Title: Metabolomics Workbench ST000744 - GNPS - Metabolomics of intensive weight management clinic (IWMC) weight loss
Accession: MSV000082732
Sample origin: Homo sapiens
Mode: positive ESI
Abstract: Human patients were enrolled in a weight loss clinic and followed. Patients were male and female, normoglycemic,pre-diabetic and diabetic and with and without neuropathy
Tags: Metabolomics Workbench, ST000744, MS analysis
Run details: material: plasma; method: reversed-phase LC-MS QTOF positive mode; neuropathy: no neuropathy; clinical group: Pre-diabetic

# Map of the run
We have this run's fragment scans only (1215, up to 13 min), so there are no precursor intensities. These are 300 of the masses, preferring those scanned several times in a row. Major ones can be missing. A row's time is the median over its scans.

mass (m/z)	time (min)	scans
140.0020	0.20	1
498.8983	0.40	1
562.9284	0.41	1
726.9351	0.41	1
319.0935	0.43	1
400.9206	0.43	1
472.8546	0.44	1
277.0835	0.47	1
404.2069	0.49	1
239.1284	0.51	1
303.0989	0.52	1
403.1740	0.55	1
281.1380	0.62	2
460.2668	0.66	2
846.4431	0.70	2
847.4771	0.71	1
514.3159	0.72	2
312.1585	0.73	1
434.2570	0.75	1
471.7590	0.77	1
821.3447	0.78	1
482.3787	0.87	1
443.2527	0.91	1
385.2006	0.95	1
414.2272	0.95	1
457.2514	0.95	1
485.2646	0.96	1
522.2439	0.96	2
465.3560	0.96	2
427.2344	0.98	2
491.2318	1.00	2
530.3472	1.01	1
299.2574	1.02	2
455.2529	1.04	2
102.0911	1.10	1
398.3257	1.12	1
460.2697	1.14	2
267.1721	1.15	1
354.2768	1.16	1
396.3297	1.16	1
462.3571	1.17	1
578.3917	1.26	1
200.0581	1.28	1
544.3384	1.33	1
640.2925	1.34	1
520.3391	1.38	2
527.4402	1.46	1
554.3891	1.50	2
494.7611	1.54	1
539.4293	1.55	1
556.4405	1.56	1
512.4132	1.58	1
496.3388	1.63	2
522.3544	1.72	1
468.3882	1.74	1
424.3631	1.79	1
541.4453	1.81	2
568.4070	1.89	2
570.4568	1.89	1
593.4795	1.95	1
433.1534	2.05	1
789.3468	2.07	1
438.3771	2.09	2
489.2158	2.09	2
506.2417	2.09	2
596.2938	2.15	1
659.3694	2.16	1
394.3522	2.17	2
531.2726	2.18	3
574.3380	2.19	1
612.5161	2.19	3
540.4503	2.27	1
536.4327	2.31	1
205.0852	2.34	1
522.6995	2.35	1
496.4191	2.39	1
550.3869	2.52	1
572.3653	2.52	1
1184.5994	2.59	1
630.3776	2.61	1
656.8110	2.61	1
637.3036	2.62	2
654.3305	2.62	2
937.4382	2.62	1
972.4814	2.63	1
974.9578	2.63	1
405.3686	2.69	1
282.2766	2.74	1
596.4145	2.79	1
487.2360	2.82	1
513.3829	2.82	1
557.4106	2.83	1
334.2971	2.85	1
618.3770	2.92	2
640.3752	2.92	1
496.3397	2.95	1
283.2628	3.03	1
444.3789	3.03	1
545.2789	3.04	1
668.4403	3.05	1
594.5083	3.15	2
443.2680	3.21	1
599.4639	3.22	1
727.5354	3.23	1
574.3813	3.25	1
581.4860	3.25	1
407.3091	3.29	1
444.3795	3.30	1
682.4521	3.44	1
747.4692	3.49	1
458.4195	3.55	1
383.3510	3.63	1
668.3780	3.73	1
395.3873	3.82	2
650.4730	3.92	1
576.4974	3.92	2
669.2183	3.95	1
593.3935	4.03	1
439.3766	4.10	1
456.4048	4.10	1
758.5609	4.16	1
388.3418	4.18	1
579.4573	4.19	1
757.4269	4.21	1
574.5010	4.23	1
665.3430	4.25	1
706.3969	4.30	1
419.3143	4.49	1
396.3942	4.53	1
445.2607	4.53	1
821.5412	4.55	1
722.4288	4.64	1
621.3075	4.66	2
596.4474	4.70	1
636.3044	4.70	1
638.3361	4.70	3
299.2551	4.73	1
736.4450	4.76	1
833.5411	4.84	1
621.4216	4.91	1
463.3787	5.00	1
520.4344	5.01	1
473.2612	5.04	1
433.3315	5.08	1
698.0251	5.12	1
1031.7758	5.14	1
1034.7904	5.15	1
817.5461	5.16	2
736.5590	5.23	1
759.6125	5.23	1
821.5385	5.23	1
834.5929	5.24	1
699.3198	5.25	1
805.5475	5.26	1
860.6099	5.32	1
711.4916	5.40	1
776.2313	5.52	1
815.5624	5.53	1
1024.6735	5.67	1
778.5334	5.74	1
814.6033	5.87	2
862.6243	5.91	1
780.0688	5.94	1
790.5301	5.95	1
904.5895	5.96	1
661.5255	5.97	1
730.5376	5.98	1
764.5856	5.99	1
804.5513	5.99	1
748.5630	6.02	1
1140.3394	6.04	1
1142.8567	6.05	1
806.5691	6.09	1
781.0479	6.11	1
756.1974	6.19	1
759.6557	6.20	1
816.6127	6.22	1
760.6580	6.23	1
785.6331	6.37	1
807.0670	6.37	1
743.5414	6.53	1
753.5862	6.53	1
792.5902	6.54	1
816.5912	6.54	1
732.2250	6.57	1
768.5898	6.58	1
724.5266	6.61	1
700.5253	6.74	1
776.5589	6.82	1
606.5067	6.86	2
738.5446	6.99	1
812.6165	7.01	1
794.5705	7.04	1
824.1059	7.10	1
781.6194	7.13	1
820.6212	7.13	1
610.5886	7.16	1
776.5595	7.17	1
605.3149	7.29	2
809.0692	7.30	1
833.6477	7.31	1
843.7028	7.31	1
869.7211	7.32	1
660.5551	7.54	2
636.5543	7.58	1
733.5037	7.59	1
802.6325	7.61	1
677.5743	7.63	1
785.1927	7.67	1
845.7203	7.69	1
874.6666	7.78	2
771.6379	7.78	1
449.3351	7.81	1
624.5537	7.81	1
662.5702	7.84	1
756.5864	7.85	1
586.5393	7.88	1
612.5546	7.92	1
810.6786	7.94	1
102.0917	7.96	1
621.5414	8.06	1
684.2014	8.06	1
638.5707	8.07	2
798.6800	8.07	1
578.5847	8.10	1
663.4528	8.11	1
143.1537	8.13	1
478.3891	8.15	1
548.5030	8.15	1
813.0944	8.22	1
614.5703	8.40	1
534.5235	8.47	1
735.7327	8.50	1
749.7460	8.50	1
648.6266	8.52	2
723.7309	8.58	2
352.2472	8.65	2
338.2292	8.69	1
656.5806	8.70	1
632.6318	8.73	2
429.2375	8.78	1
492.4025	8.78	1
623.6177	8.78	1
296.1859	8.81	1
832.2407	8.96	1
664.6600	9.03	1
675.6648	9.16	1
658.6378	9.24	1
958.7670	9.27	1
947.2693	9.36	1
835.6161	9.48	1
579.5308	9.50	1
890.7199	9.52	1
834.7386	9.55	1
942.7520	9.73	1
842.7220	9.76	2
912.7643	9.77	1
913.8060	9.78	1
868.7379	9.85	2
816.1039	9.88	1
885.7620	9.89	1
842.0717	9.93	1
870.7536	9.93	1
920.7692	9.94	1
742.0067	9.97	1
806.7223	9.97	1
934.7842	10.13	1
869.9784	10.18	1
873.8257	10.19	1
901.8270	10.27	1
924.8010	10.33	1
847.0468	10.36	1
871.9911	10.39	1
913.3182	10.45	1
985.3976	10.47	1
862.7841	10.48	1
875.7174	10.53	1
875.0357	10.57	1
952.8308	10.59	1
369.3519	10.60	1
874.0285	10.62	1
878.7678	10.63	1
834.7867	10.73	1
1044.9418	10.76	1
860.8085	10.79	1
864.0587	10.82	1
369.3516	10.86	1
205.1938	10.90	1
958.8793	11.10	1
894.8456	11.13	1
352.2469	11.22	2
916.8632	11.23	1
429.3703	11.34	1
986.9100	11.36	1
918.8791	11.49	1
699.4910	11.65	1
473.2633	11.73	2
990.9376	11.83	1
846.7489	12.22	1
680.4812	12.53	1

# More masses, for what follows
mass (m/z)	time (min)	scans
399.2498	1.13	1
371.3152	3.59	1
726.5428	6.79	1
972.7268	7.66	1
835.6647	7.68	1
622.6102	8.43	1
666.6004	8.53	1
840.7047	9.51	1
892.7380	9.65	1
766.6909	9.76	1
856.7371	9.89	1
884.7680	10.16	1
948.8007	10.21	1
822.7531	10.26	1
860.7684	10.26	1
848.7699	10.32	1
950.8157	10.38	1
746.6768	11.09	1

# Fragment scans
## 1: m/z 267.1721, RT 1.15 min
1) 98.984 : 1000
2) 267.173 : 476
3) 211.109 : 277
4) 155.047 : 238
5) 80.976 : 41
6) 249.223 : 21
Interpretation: Tributyl phosphate, CCCCOP(=O)(OCCCC)OCCCC; C12H27O4P, [M+H]+. No standard was run. Class: Organic phosphoric acids and derivatives.
Ranked candidates for C12H27O4P [M+H]+:
- Tributyl phosphate, CCCCOP(=O)(OCCCC)OCCCC 0.92
- none of these 0.08
Assigned peaks:
- 267.173 C12H28O4P+ (precursor)
- 211.109 C8H20O4P+ (piece *OP(=O)(OCCCC)OCCCC)
- 155.047 C4H12O4P+
- 98.984 H4O4P+

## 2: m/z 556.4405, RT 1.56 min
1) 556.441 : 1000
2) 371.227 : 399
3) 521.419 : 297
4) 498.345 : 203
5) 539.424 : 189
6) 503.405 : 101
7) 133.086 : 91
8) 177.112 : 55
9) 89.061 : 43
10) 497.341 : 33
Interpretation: [M+NH4]+ of C28H58O9; a weak lead is Octaethylene glycol monododecyl ether, CCCCCCCCCCCCOCCOCCOCCOCCOCCOCCOCCOCCO or something close to it.

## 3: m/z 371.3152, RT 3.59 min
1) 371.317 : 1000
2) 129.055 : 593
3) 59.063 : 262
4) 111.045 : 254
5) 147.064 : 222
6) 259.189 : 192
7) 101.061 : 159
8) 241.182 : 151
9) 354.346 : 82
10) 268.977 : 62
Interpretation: Tentatively Di(2-ethylhexyl) adipate, CCCCC(CC)COC(=O)CCCCC(=O)OCC(CC)CCCC (C22H42O4, [M+H]+). Class: Fatty Acyls. A better scan would help confirm this.
Ranked candidates for C22H42O4 [M+H]+:
- Di(2-ethylhexyl) adipate, CCCCC(CC)COC(=O)CCCCC(=O)OCC(CC)CCCC 0.50
- Dioctyl adipate, CCCCCCCCOC(=O)CCCCC(=O)OCCCCCCCC 0.11
- none of these 0.39
Assigned peaks:
- 371.317 C22H43O4+ (precursor)
- 259.189 C14H27O4+
- 129.055 C6H9O3+
- 111.045 C6H7O2+
- 101.061 C5H9O2+

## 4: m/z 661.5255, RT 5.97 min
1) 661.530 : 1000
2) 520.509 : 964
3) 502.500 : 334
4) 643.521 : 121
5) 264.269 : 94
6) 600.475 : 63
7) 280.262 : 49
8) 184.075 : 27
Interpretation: Likely the lipid PE-Cer 34:1;O2 (C36H73N2O6P, [M+H]+).
Assigned peaks:
- 661.530 C36H74N2O6P+ (precursor)
- 600.475 C34H67NO5P+
- 520.509 C34H66NO2+
- 502.500 C34H64NO+
- 280.262 C18H34NO+
- 264.269 C18H34N+

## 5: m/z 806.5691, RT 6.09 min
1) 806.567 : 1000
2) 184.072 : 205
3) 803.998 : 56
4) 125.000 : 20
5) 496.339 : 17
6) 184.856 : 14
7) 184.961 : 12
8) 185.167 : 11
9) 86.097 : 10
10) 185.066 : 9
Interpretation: Level 3: PC 38:6 | C46H80NO8P | [M+H]+. Only the total of carbons and double bonds is known.
Assigned peaks:
- 806.567 C46H81NO8P+ (precursor)
- 496.339 C24H51NO7P+
- 125.000 C2H6O4P+
- 86.097 C5H12N+

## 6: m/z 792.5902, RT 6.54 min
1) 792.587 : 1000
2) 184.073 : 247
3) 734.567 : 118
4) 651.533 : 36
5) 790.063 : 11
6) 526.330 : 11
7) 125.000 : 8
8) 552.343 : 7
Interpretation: [M+H]+ of PC O-38:6, C46H82NO7P (rule-based lipid annotation).
Assigned peaks:
- 792.587 C46H83NO7P+ (precursor)
- 526.330 C28H49NO6P+
- 184.073 C5H15NO4P+

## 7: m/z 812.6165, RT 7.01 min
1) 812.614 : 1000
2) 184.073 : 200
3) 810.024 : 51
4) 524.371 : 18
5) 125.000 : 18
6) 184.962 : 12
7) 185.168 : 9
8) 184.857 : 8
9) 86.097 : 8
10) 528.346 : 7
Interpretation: [M+H]+ of PC 38:3, C46H86NO8P (rule-based lipid annotation).
Assigned peaks:
- 812.614 C46H87NO8P+ (precursor)
- 524.371 C26H55NO7P+
- 184.073 C5H15NO4P+
- 125.000 C2H6O4P+

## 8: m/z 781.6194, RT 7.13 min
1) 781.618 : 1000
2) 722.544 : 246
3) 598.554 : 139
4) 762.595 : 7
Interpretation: A weak lead: SM 38:1;O2, C43H87N2O6P, [M+Na]+.
Assigned peaks:
- 781.618 C43H87N2NaO6P+ (precursor)
- 722.544 C40H78NNaO6P+

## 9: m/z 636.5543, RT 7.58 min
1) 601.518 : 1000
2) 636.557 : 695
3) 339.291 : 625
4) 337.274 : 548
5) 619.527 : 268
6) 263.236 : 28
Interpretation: [M+NH4]+ of DG 18:1_18:2, C39H70O5 (rule-based lipid annotation). Double-bond positions are not determined.
Assigned peaks:
- 636.557 C39H74NO5+ (precursor)
- 619.527 C39H71O5+
- 601.518 C39H69O4+
- 339.291 C21H39O3+
- 337.274 C21H37O3+

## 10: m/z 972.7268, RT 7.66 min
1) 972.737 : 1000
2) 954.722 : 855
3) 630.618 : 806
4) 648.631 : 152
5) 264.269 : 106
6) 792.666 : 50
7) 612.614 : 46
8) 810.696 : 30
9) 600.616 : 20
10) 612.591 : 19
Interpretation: Tentative: Hex2Cer 18:1;O2/24:1 (C54H101NO13, [M+H]+).
Assigned peaks:
- 972.737 C54H102NO13+ (precursor)
- 954.722 C54H100NO12+
- 630.618 C42H80NO2+
- 264.269 C18H34N+

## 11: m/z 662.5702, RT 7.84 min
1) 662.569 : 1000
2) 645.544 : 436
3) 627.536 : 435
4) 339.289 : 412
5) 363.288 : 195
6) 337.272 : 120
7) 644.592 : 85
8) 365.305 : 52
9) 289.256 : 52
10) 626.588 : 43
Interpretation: DG 18:1_20:3, C41H72O5, [M+NH4]+; diacylglycerol by its class-specific fragments.
Assigned peaks:
- 662.569 C41H76NO5+ (precursor)
- 645.544 C41H73O5+
- 627.536 C41H71O4+
- 365.305 C23H41O3+
- 363.288 C23H39O3+
- 339.289 C21H39O3+
- 337.272 C21H37O3+

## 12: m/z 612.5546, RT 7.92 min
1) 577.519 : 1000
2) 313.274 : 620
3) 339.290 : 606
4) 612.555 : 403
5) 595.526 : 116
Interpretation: Level 3: DG 16:0_18:1 | C37H70O5 | [M+NH4]+.
Assigned peaks:
- 612.555 C37H74NO5+ (precursor)
- 577.519 C37H69O4+
- 339.290 C21H39O3+
- 313.274 C19H37O3+

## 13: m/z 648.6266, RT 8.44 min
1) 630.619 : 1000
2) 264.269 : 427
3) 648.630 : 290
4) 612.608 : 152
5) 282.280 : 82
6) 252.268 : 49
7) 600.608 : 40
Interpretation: Lipid: Cer 18:1;O2/24:1 (C42H81NO3, [M+H]+). Double-bond positions are not determined.
Assigned peaks:
- 648.630 C42H82NO3+ (precursor)
- 630.619 C42H80NO2+
- 612.608 C42H78NO+
- 600.608 C41H78NO+
- 282.280 C18H36NO+
- 264.269 C18H34N+
- 252.268 C17H34N+

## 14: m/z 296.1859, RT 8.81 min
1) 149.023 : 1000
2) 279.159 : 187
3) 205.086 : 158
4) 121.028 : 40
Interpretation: Likely Dibutyl phthalate, CCCCOC(=O)c1ccccc1C(=O)OCCCC or a close isomer (C16H22O4, [M+NH4]+). Class: Benzene and substituted derivatives.
Ranked candidates for C16H22O4 [M+NH4]+:
- Dibutyl phthalate, CCCCOC(=O)c1ccccc1C(=O)OCCCC 0.45
- Diisobutyl phthalate, CC(C)COC(=O)c1ccccc1C(=O)OCC(C)C 0.03
- none of these 0.52
Assigned peaks:
- 279.159 C16H23O4+
- 149.023 C8H5O3+
- 121.028 C7H5O2+

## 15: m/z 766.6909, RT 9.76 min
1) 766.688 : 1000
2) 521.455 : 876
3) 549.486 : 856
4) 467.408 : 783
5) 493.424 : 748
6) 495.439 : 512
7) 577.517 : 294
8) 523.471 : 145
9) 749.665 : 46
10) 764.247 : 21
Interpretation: Lipid: TG 44:1 (C47H88O6, [M+NH4]+). Only the total of carbons and double bonds is known.
Assigned peaks:
- 766.688 C47H92NO6+ (precursor)
- 749.665 C47H89O6+
- 577.517 C37H69O4+
- 549.486 C35H65O4+
- 523.471 C33H63O4+
- 521.455 C33H61O4+
- 495.439 C31H59O4+
- 493.424 C31H57O4+
- 467.408 C29H55O4+

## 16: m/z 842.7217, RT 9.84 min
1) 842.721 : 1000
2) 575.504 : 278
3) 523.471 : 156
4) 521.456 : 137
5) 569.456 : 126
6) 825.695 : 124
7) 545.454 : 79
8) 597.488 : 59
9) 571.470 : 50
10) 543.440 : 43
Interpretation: Lipid: TG 50:5 (C53H92O6, [M+NH4]+). Only the total of carbons and double bonds is known.
Assigned peaks:
- 842.721 C53H96NO6+ (precursor)
- 825.695 C53H93O6+
- 597.488 C39H65O4+
- 575.504 C37H67O4+
- 571.470 C37H63O4+
- 569.456 C37H61O4+
- 545.454 C35H61O4+
- 543.440 C35H59O4+
- 523.471 C33H63O4+
- 521.456 C33H61O4+

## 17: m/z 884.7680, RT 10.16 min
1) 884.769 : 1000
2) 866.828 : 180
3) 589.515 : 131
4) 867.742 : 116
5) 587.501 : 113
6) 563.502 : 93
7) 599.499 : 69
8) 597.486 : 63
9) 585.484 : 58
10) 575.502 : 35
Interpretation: Level 3: TG 53:5 | C56H98O6 | [M+NH4]+.
Assigned peaks:
- 884.769 C56H102NO6+ (precursor)
- 867.742 C56H99O6+
- 597.486 C39H65O4+
- 589.515 C38H69O4+
- 587.501 C38H67O4+
- 575.502 C37H67O4+
- 563.502 C36H67O4+

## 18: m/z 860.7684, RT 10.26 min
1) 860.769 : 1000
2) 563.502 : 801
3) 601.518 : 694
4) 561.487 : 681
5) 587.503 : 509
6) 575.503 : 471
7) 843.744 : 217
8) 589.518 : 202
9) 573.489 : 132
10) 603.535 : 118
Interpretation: Lipid: TG 51:3 (C54H98O6, [M+NH4]+). Sum composition; the individual chains are not resolved.
Assigned peaks:
- 860.769 C54H102NO6+ (precursor)
- 843.744 C54H99O6+
- 603.535 C39H71O4+
- 601.518 C39H69O4+
- 589.518 C38H69O4+
- 587.503 C38H67O4+
- 575.503 C37H67O4+
- 573.489 C37H65O4+
- 563.502 C36H67O4+
- 561.487 C36H65O4+

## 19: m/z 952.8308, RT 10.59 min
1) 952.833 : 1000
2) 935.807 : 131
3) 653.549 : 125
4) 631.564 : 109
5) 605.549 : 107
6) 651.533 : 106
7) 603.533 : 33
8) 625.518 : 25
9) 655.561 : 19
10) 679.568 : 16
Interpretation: [M+NH4]+ of TG 58:6, C61H106O6 (rule-based lipid annotation). Sum composition; the individual chains are not resolved.
Assigned peaks:
- 952.833 C61H110NO6+ (precursor)
- 935.807 C61H107O6+
- 679.568 C45H75O4+
- 653.549 C43H73O4+
- 651.533 C43H71O4+
- 631.564 C41H75O4+
- 625.518 C41H69O4+
- 605.549 C39H73O4+
- 603.533 C39H71O4+

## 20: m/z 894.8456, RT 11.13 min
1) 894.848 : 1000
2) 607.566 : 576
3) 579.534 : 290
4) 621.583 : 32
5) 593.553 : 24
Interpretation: [M+NH4]+ of TG 53:0, C56H108O6 (rule-based lipid annotation).
Assigned peaks:
- 894.848 C56H112NO6+ (precursor)
- 621.583 C40H77O4+
- 607.566 C39H75O4+
- 593.553 C38H73O4+
- 579.534 C37H71O4+

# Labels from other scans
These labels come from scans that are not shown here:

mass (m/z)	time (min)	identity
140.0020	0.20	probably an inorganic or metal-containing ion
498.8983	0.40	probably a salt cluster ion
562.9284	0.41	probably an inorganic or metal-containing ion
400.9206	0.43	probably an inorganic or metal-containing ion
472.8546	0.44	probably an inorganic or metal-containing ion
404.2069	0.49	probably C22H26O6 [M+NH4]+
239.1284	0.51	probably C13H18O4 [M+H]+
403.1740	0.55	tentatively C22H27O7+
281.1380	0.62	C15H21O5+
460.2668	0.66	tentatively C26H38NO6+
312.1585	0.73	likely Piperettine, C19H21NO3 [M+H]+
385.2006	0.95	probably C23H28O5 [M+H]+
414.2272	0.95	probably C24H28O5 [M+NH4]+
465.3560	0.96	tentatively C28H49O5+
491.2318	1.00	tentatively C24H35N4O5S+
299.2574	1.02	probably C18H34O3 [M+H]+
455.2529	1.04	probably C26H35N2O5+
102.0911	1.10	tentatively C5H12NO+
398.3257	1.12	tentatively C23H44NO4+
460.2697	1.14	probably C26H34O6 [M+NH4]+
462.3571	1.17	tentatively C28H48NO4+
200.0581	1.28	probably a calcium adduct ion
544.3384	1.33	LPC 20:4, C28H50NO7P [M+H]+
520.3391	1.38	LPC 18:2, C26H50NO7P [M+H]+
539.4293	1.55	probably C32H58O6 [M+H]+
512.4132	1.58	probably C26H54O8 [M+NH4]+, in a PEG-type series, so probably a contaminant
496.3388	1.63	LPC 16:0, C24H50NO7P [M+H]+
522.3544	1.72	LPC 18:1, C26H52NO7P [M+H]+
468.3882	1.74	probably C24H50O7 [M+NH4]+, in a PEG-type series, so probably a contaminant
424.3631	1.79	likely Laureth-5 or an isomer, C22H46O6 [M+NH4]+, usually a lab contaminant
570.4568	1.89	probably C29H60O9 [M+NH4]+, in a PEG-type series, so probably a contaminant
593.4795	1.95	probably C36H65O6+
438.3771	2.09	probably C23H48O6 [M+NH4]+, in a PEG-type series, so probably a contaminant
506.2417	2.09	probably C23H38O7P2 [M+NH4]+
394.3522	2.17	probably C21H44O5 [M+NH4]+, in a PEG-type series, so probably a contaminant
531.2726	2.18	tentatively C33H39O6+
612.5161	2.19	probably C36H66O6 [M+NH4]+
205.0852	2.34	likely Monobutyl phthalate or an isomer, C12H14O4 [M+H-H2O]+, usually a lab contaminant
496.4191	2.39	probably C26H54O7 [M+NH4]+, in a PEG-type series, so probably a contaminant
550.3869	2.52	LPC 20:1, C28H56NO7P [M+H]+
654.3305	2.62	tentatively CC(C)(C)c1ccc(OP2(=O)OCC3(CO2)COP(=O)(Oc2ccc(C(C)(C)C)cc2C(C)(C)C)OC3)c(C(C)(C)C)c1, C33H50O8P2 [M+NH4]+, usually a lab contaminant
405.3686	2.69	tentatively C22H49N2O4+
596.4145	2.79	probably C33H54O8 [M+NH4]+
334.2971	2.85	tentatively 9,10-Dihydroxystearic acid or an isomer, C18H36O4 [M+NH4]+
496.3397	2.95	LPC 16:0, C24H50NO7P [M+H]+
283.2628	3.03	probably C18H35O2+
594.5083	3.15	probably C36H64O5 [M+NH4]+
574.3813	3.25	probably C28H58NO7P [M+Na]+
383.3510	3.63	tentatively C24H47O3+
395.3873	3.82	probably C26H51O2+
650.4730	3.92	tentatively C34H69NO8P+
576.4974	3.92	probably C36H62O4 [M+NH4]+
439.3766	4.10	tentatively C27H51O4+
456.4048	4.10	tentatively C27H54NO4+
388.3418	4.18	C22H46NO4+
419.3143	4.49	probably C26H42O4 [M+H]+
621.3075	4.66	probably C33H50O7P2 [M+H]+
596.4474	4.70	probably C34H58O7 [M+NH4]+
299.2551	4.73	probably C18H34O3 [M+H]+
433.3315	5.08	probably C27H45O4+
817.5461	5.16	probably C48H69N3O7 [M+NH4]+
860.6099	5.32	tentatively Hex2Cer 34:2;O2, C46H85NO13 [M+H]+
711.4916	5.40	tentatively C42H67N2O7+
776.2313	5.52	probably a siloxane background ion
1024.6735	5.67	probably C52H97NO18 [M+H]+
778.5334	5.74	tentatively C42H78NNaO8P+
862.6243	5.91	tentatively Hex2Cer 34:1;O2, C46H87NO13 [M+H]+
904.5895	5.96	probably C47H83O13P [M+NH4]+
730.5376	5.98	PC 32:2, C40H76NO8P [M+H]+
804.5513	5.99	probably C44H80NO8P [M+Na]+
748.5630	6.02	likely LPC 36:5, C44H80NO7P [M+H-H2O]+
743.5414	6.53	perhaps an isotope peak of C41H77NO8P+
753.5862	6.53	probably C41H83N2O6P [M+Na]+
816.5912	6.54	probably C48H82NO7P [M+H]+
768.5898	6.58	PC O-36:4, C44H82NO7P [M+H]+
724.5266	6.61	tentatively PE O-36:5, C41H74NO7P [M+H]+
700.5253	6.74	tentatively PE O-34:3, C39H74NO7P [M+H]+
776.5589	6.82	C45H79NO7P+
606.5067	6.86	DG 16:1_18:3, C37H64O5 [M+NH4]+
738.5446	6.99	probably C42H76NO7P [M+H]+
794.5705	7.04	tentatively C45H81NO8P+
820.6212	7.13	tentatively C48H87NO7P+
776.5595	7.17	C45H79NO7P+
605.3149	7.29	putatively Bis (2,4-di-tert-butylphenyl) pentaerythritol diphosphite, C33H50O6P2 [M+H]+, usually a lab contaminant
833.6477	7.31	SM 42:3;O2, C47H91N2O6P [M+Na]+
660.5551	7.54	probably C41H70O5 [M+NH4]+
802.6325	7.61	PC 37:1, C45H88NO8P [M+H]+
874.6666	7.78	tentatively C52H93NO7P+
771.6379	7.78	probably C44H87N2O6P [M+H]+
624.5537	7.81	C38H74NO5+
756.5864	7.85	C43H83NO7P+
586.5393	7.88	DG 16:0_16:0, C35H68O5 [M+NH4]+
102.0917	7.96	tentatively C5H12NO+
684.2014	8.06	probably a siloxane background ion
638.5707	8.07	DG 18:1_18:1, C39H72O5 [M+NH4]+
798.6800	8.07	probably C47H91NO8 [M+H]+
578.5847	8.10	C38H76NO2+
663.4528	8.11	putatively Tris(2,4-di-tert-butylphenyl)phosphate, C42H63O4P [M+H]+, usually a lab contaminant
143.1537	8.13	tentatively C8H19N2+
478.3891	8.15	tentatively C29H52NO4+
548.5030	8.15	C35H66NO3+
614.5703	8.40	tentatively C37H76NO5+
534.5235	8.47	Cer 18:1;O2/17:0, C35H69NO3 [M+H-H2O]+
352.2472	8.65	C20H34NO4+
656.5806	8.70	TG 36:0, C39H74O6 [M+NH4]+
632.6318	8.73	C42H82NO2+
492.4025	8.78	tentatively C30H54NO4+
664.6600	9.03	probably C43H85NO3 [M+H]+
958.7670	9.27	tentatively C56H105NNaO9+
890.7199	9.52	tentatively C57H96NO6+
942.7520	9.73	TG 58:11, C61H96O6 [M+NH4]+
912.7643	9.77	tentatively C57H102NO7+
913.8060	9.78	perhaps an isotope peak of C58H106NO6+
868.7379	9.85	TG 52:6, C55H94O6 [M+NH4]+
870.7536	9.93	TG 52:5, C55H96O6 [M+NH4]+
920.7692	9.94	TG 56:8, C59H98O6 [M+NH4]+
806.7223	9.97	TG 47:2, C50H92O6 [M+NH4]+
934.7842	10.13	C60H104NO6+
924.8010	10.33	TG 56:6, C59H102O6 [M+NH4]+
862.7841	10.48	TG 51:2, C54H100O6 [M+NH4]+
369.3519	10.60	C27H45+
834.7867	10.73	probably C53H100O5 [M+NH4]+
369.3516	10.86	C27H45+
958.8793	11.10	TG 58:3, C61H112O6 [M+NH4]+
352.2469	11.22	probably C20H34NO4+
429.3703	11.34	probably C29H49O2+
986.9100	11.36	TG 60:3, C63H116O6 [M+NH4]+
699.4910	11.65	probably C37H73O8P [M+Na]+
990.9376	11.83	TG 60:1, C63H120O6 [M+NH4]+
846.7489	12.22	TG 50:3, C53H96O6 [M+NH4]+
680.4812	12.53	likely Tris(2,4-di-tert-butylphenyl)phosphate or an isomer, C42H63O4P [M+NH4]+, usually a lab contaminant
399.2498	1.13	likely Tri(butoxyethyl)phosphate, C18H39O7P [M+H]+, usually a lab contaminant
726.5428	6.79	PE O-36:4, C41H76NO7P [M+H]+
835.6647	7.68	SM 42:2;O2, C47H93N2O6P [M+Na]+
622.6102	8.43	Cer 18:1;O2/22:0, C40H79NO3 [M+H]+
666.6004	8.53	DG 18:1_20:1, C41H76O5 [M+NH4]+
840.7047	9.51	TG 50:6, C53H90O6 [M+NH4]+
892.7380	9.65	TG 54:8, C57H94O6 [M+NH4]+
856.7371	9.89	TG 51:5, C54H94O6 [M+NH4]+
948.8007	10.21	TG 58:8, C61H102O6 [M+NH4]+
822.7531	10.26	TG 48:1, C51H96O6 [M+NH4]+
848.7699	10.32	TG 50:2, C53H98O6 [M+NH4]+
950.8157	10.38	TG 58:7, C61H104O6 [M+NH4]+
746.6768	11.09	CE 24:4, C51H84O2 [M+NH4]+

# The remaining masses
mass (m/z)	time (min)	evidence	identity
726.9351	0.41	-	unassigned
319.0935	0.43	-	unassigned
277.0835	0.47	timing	probably [M+K]+ of the molecule that gives 239.1284 (C13H18O4)
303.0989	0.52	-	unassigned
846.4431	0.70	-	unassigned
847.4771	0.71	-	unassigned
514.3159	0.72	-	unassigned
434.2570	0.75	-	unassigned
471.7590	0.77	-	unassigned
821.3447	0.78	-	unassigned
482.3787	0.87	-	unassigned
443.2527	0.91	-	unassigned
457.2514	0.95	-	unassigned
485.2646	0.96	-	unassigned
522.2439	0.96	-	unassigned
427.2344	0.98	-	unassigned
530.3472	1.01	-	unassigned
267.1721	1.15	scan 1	Tributyl phosphate, C12H27O4P [M+H]+, usually a lab contaminant
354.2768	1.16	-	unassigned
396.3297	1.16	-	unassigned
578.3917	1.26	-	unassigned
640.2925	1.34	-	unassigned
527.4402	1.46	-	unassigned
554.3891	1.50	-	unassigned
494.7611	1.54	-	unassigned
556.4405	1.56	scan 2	tentatively Octaethylene glycol monododecyl ether or an isomer, C28H58O9 [M+NH4]+, usually a lab contaminant
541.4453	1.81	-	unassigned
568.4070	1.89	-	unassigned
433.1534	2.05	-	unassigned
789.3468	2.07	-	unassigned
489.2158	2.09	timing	probably [M+H]+ of the molecule that gives 506.2417 (C23H38O7P2)
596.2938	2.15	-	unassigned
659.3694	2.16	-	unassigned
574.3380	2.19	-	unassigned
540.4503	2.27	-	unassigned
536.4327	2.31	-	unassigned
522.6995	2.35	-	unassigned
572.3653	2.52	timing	probably [M+Na]+ of the molecule that gives 550.3869 (LPC 20:1)
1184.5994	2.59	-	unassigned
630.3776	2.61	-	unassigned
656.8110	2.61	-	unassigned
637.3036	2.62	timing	probably [M+H]+ of the molecule that gives 654.3305 (C33H50O8P2), usually a lab contaminant
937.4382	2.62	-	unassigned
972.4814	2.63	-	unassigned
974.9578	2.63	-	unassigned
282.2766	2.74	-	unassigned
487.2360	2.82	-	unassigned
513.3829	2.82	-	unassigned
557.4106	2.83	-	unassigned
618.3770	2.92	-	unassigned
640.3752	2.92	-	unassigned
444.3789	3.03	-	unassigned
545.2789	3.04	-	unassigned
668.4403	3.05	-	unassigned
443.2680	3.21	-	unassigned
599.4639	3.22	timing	probably [M+Na]+ of the molecule that gives 594.5083 (C36H64O5)
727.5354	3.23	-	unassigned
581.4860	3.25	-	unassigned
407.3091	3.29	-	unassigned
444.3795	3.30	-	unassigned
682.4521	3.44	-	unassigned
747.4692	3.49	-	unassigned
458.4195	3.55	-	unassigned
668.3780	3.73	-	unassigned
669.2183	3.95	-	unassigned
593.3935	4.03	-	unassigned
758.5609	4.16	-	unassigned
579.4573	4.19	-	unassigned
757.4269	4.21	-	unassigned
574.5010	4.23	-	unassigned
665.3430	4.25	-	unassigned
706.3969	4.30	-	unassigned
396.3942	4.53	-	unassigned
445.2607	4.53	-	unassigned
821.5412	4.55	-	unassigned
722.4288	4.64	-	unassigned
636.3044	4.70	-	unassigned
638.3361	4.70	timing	probably [M+NH4]+ of the molecule that gives 621.3075 (C33H50O7P2)
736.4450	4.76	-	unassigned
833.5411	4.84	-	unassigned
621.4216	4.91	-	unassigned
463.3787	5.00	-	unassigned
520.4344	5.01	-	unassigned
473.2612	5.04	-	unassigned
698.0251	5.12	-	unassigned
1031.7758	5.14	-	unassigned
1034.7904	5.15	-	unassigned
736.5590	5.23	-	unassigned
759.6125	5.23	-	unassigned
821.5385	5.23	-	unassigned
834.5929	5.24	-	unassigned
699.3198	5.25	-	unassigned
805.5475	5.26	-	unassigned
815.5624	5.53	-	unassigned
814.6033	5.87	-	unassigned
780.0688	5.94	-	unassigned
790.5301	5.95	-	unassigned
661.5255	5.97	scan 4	likely PE-Cer 34:1;O2, C36H73N2O6P [M+H]+
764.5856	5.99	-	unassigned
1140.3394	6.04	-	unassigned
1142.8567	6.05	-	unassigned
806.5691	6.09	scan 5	PC 38:6, C46H80NO8P [M+H]+
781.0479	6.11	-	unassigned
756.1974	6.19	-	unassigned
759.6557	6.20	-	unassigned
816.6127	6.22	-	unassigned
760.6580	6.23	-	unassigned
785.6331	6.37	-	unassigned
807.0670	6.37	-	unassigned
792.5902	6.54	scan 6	PC O-38:6, C46H82NO7P [M+H]+
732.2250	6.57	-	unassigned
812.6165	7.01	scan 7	PC 38:3, C46H86NO8P [M+H]+
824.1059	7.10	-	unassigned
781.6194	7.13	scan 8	tentatively SM 38:1;O2, C43H87N2O6P [M+Na]+
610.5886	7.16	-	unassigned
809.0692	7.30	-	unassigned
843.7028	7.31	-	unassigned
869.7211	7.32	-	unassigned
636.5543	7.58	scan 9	DG 18:1_18:2, C39H70O5 [M+NH4]+
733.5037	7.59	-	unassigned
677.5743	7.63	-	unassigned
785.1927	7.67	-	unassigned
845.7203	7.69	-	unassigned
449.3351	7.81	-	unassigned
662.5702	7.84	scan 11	DG 18:1_20:3, C41H72O5 [M+NH4]+
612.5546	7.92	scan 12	DG 16:0_18:1, C37H70O5 [M+NH4]+
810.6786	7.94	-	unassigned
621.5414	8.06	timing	probably [M+H]+ of the molecule that gives 638.5707 (DG 18:1_18:1)
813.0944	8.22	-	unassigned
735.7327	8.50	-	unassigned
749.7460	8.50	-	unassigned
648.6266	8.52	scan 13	Cer 18:1;O2/24:1, C42H81NO3 [M+H]+
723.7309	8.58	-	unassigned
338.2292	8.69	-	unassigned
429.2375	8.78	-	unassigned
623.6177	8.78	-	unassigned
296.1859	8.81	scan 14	likely Dibutyl phthalate or an isomer, C16H22O4 [M+NH4]+, usually a lab contaminant
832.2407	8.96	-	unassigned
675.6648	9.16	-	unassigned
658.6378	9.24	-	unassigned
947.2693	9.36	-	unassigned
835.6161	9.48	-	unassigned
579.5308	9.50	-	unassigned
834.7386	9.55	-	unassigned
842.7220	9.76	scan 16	TG 50:5, C53H92O6 [M+NH4]+
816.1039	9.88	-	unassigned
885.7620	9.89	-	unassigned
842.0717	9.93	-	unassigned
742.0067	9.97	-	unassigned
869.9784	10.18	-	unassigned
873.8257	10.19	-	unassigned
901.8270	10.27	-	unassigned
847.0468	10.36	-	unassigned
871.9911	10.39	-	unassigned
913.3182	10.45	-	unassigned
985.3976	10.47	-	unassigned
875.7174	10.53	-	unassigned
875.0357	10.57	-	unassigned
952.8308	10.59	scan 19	TG 58:6, C61H106O6 [M+NH4]+
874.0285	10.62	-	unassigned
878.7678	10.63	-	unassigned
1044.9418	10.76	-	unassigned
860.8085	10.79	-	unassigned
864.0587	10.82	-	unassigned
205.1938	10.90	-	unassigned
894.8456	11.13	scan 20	TG 53:0, C56H108O6 [M+NH4]+
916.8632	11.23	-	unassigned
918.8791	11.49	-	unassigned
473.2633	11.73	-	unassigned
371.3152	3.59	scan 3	tentatively Di(2-ethylhexyl) adipate, C22H42O4 [M+H]+, usually a lab contaminant
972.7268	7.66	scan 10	tentatively Hex2Cer 18:1;O2/24:1 or an isomer, C54H101NO13 [M+H]+
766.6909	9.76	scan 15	TG 44:1, C47H88O6 [M+NH4]+
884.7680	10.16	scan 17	TG 53:5, C56H98O6 [M+NH4]+
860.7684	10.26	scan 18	TG 51:3, C54H98O6 [M+NH4]+

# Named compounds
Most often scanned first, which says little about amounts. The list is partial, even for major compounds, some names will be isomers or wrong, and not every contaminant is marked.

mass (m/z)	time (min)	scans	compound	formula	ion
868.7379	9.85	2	TG 52:6	C55H94O6	[M+NH4]+
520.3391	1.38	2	LPC 18:2	C26H50NO7P	[M+H]+
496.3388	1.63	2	LPC 16:0	C24H50NO7P	[M+H]+
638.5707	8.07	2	DG 18:1_18:1	C39H72O5	[M+NH4]+
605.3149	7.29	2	putatively Bis (2,4-di-tert-butylphenyl) pentaerythritol diphosphite, usually a lab contaminant	C33H50O6P2	[M+H]+
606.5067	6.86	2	DG 16:1_18:3	C37H64O5	[M+NH4]+
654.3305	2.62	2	tentatively CC(C)(C)c1ccc(OP2(=O)OCC3(CO2)COP(=O)(Oc2ccc(C(C)(C)C)cc2C(C)(C)C)OC3)c(C(C)(C)C)c1, usually a lab contaminant	C33H50O8P2	[M+NH4]+
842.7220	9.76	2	TG 50:5	C53H92O6	[M+NH4]+
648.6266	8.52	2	Cer 18:1;O2/24:1	C42H81NO3	[M+H]+
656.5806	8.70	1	TG 36:0	C39H74O6	[M+NH4]+
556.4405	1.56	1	tentatively Octaethylene glycol monododecyl ether or an isomer, usually a lab contaminant	C28H58O9	[M+NH4]+
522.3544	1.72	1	LPC 18:1	C26H52NO7P	[M+H]+
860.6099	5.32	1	tentatively Hex2Cer 34:2;O2	C46H85NO13	[M+H]+
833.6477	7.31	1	SM 42:3;O2	C47H91N2O6P	[M+Na]+
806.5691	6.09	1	PC 38:6	C46H80NO8P	[M+H]+
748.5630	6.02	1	likely LPC 36:5	C44H80NO7P	[M+H-H2O]+
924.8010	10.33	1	TG 56:6	C59H102O6	[M+NH4]+
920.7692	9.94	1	TG 56:8	C59H98O6	[M+NH4]+
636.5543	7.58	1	DG 18:1_18:2	C39H70O5	[M+NH4]+
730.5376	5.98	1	PC 32:2	C40H76NO8P	[M+H]+
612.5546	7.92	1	DG 16:0_18:1	C37H70O5	[M+NH4]+
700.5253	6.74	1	tentatively PE O-34:3	C39H74NO7P	[M+H]+
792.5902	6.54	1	PC O-38:6	C46H82NO7P	[M+H]+
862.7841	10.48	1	TG 51:2	C54H100O6	[M+NH4]+
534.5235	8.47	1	Cer 18:1;O2/17:0	C35H69NO3	[M+H-H2O]+
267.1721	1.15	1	Tributyl phosphate, usually a lab contaminant	C12H27O4P	[M+H]+
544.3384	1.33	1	LPC 20:4	C28H50NO7P	[M+H]+
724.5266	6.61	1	tentatively PE O-36:5	C41H74NO7P	[M+H]+
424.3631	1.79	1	likely Laureth-5 or an isomer, usually a lab contaminant	C22H46O6	[M+NH4]+
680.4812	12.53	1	likely Tris(2,4-di-tert-butylphenyl)phosphate or an isomer, usually a lab contaminant	C42H63O4P	[M+NH4]+
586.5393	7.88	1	DG 16:0_16:0	C35H68O5	[M+NH4]+
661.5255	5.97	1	likely PE-Cer 34:1;O2	C36H73N2O6P	[M+H]+
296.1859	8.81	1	likely Dibutyl phthalate or an isomer, usually a lab contaminant	C16H22O4	[M+NH4]+
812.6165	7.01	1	PC 38:3	C46H86NO8P	[M+H]+
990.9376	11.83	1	TG 60:1	C63H120O6	[M+NH4]+
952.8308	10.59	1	TG 58:6	C61H106O6	[M+NH4]+
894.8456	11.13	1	TG 53:0	C56H108O6	[M+NH4]+
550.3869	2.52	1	LPC 20:1	C28H56NO7P	[M+H]+
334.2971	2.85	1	tentatively 9,10-Dihydroxystearic acid or an isomer	C18H36O4	[M+NH4]+
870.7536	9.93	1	TG 52:5	C55H96O6	[M+NH4]+
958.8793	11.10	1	TG 58:3	C61H112O6	[M+NH4]+
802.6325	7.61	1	PC 37:1	C45H88NO8P	[M+H]+
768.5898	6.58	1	PC O-36:4	C44H82NO7P	[M+H]+
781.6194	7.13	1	tentatively SM 38:1;O2	C43H87N2O6P	[M+Na]+
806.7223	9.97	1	TG 47:2	C50H92O6	[M+NH4]+
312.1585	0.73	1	likely Piperettine	C19H21NO3	[M+H]+
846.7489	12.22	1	TG 50:3	C53H96O6	[M+NH4]+
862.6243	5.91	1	tentatively Hex2Cer 34:1;O2	C46H87NO13	[M+H]+
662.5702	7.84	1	DG 18:1_20:3	C41H72O5	[M+NH4]+
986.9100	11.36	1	TG 60:3	C63H116O6	[M+NH4]+
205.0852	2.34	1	likely Monobutyl phthalate or an isomer, usually a lab contaminant	C12H14O4	[M+H-H2O]+
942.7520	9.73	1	TG 58:11	C61H96O6	[M+NH4]+
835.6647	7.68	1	SM 42:2;O2	C47H93N2O6P	[M+Na]+
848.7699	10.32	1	TG 50:2	C53H98O6	[M+NH4]+
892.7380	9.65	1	TG 54:8	C57H94O6	[M+NH4]+
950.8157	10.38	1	TG 58:7	C61H104O6	[M+NH4]+
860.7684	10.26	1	TG 51:3	C54H98O6	[M+NH4]+
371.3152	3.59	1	tentatively Di(2-ethylhexyl) adipate, usually a lab contaminant	C22H42O4	[M+H]+
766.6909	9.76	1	TG 44:1	C47H88O6	[M+NH4]+
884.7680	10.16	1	TG 53:5	C56H98O6	[M+NH4]+
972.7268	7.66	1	tentatively Hex2Cer 18:1;O2/24:1 or an isomer	C54H101NO13	[M+H]+
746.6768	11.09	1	CE 24:4	C51H84O2	[M+NH4]+
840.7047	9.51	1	TG 50:6	C53H90O6	[M+NH4]+
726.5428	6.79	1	PE O-36:4	C41H76NO7P	[M+H]+
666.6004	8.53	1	DG 18:1_20:1	C41H76O5	[M+NH4]+
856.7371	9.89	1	TG 51:5	C54H94O6	[M+NH4]+
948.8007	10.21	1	TG 58:8	C61H102O6	[M+NH4]+
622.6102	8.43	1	Cer 18:1;O2/22:0	C40H79NO3	[M+H]+
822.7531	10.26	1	TG 48:1	C51H96O6	[M+NH4]+
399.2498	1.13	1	likely Tri(butoxyethyl)phosphate, usually a lab contaminant	C18H39O7P	[M+H]+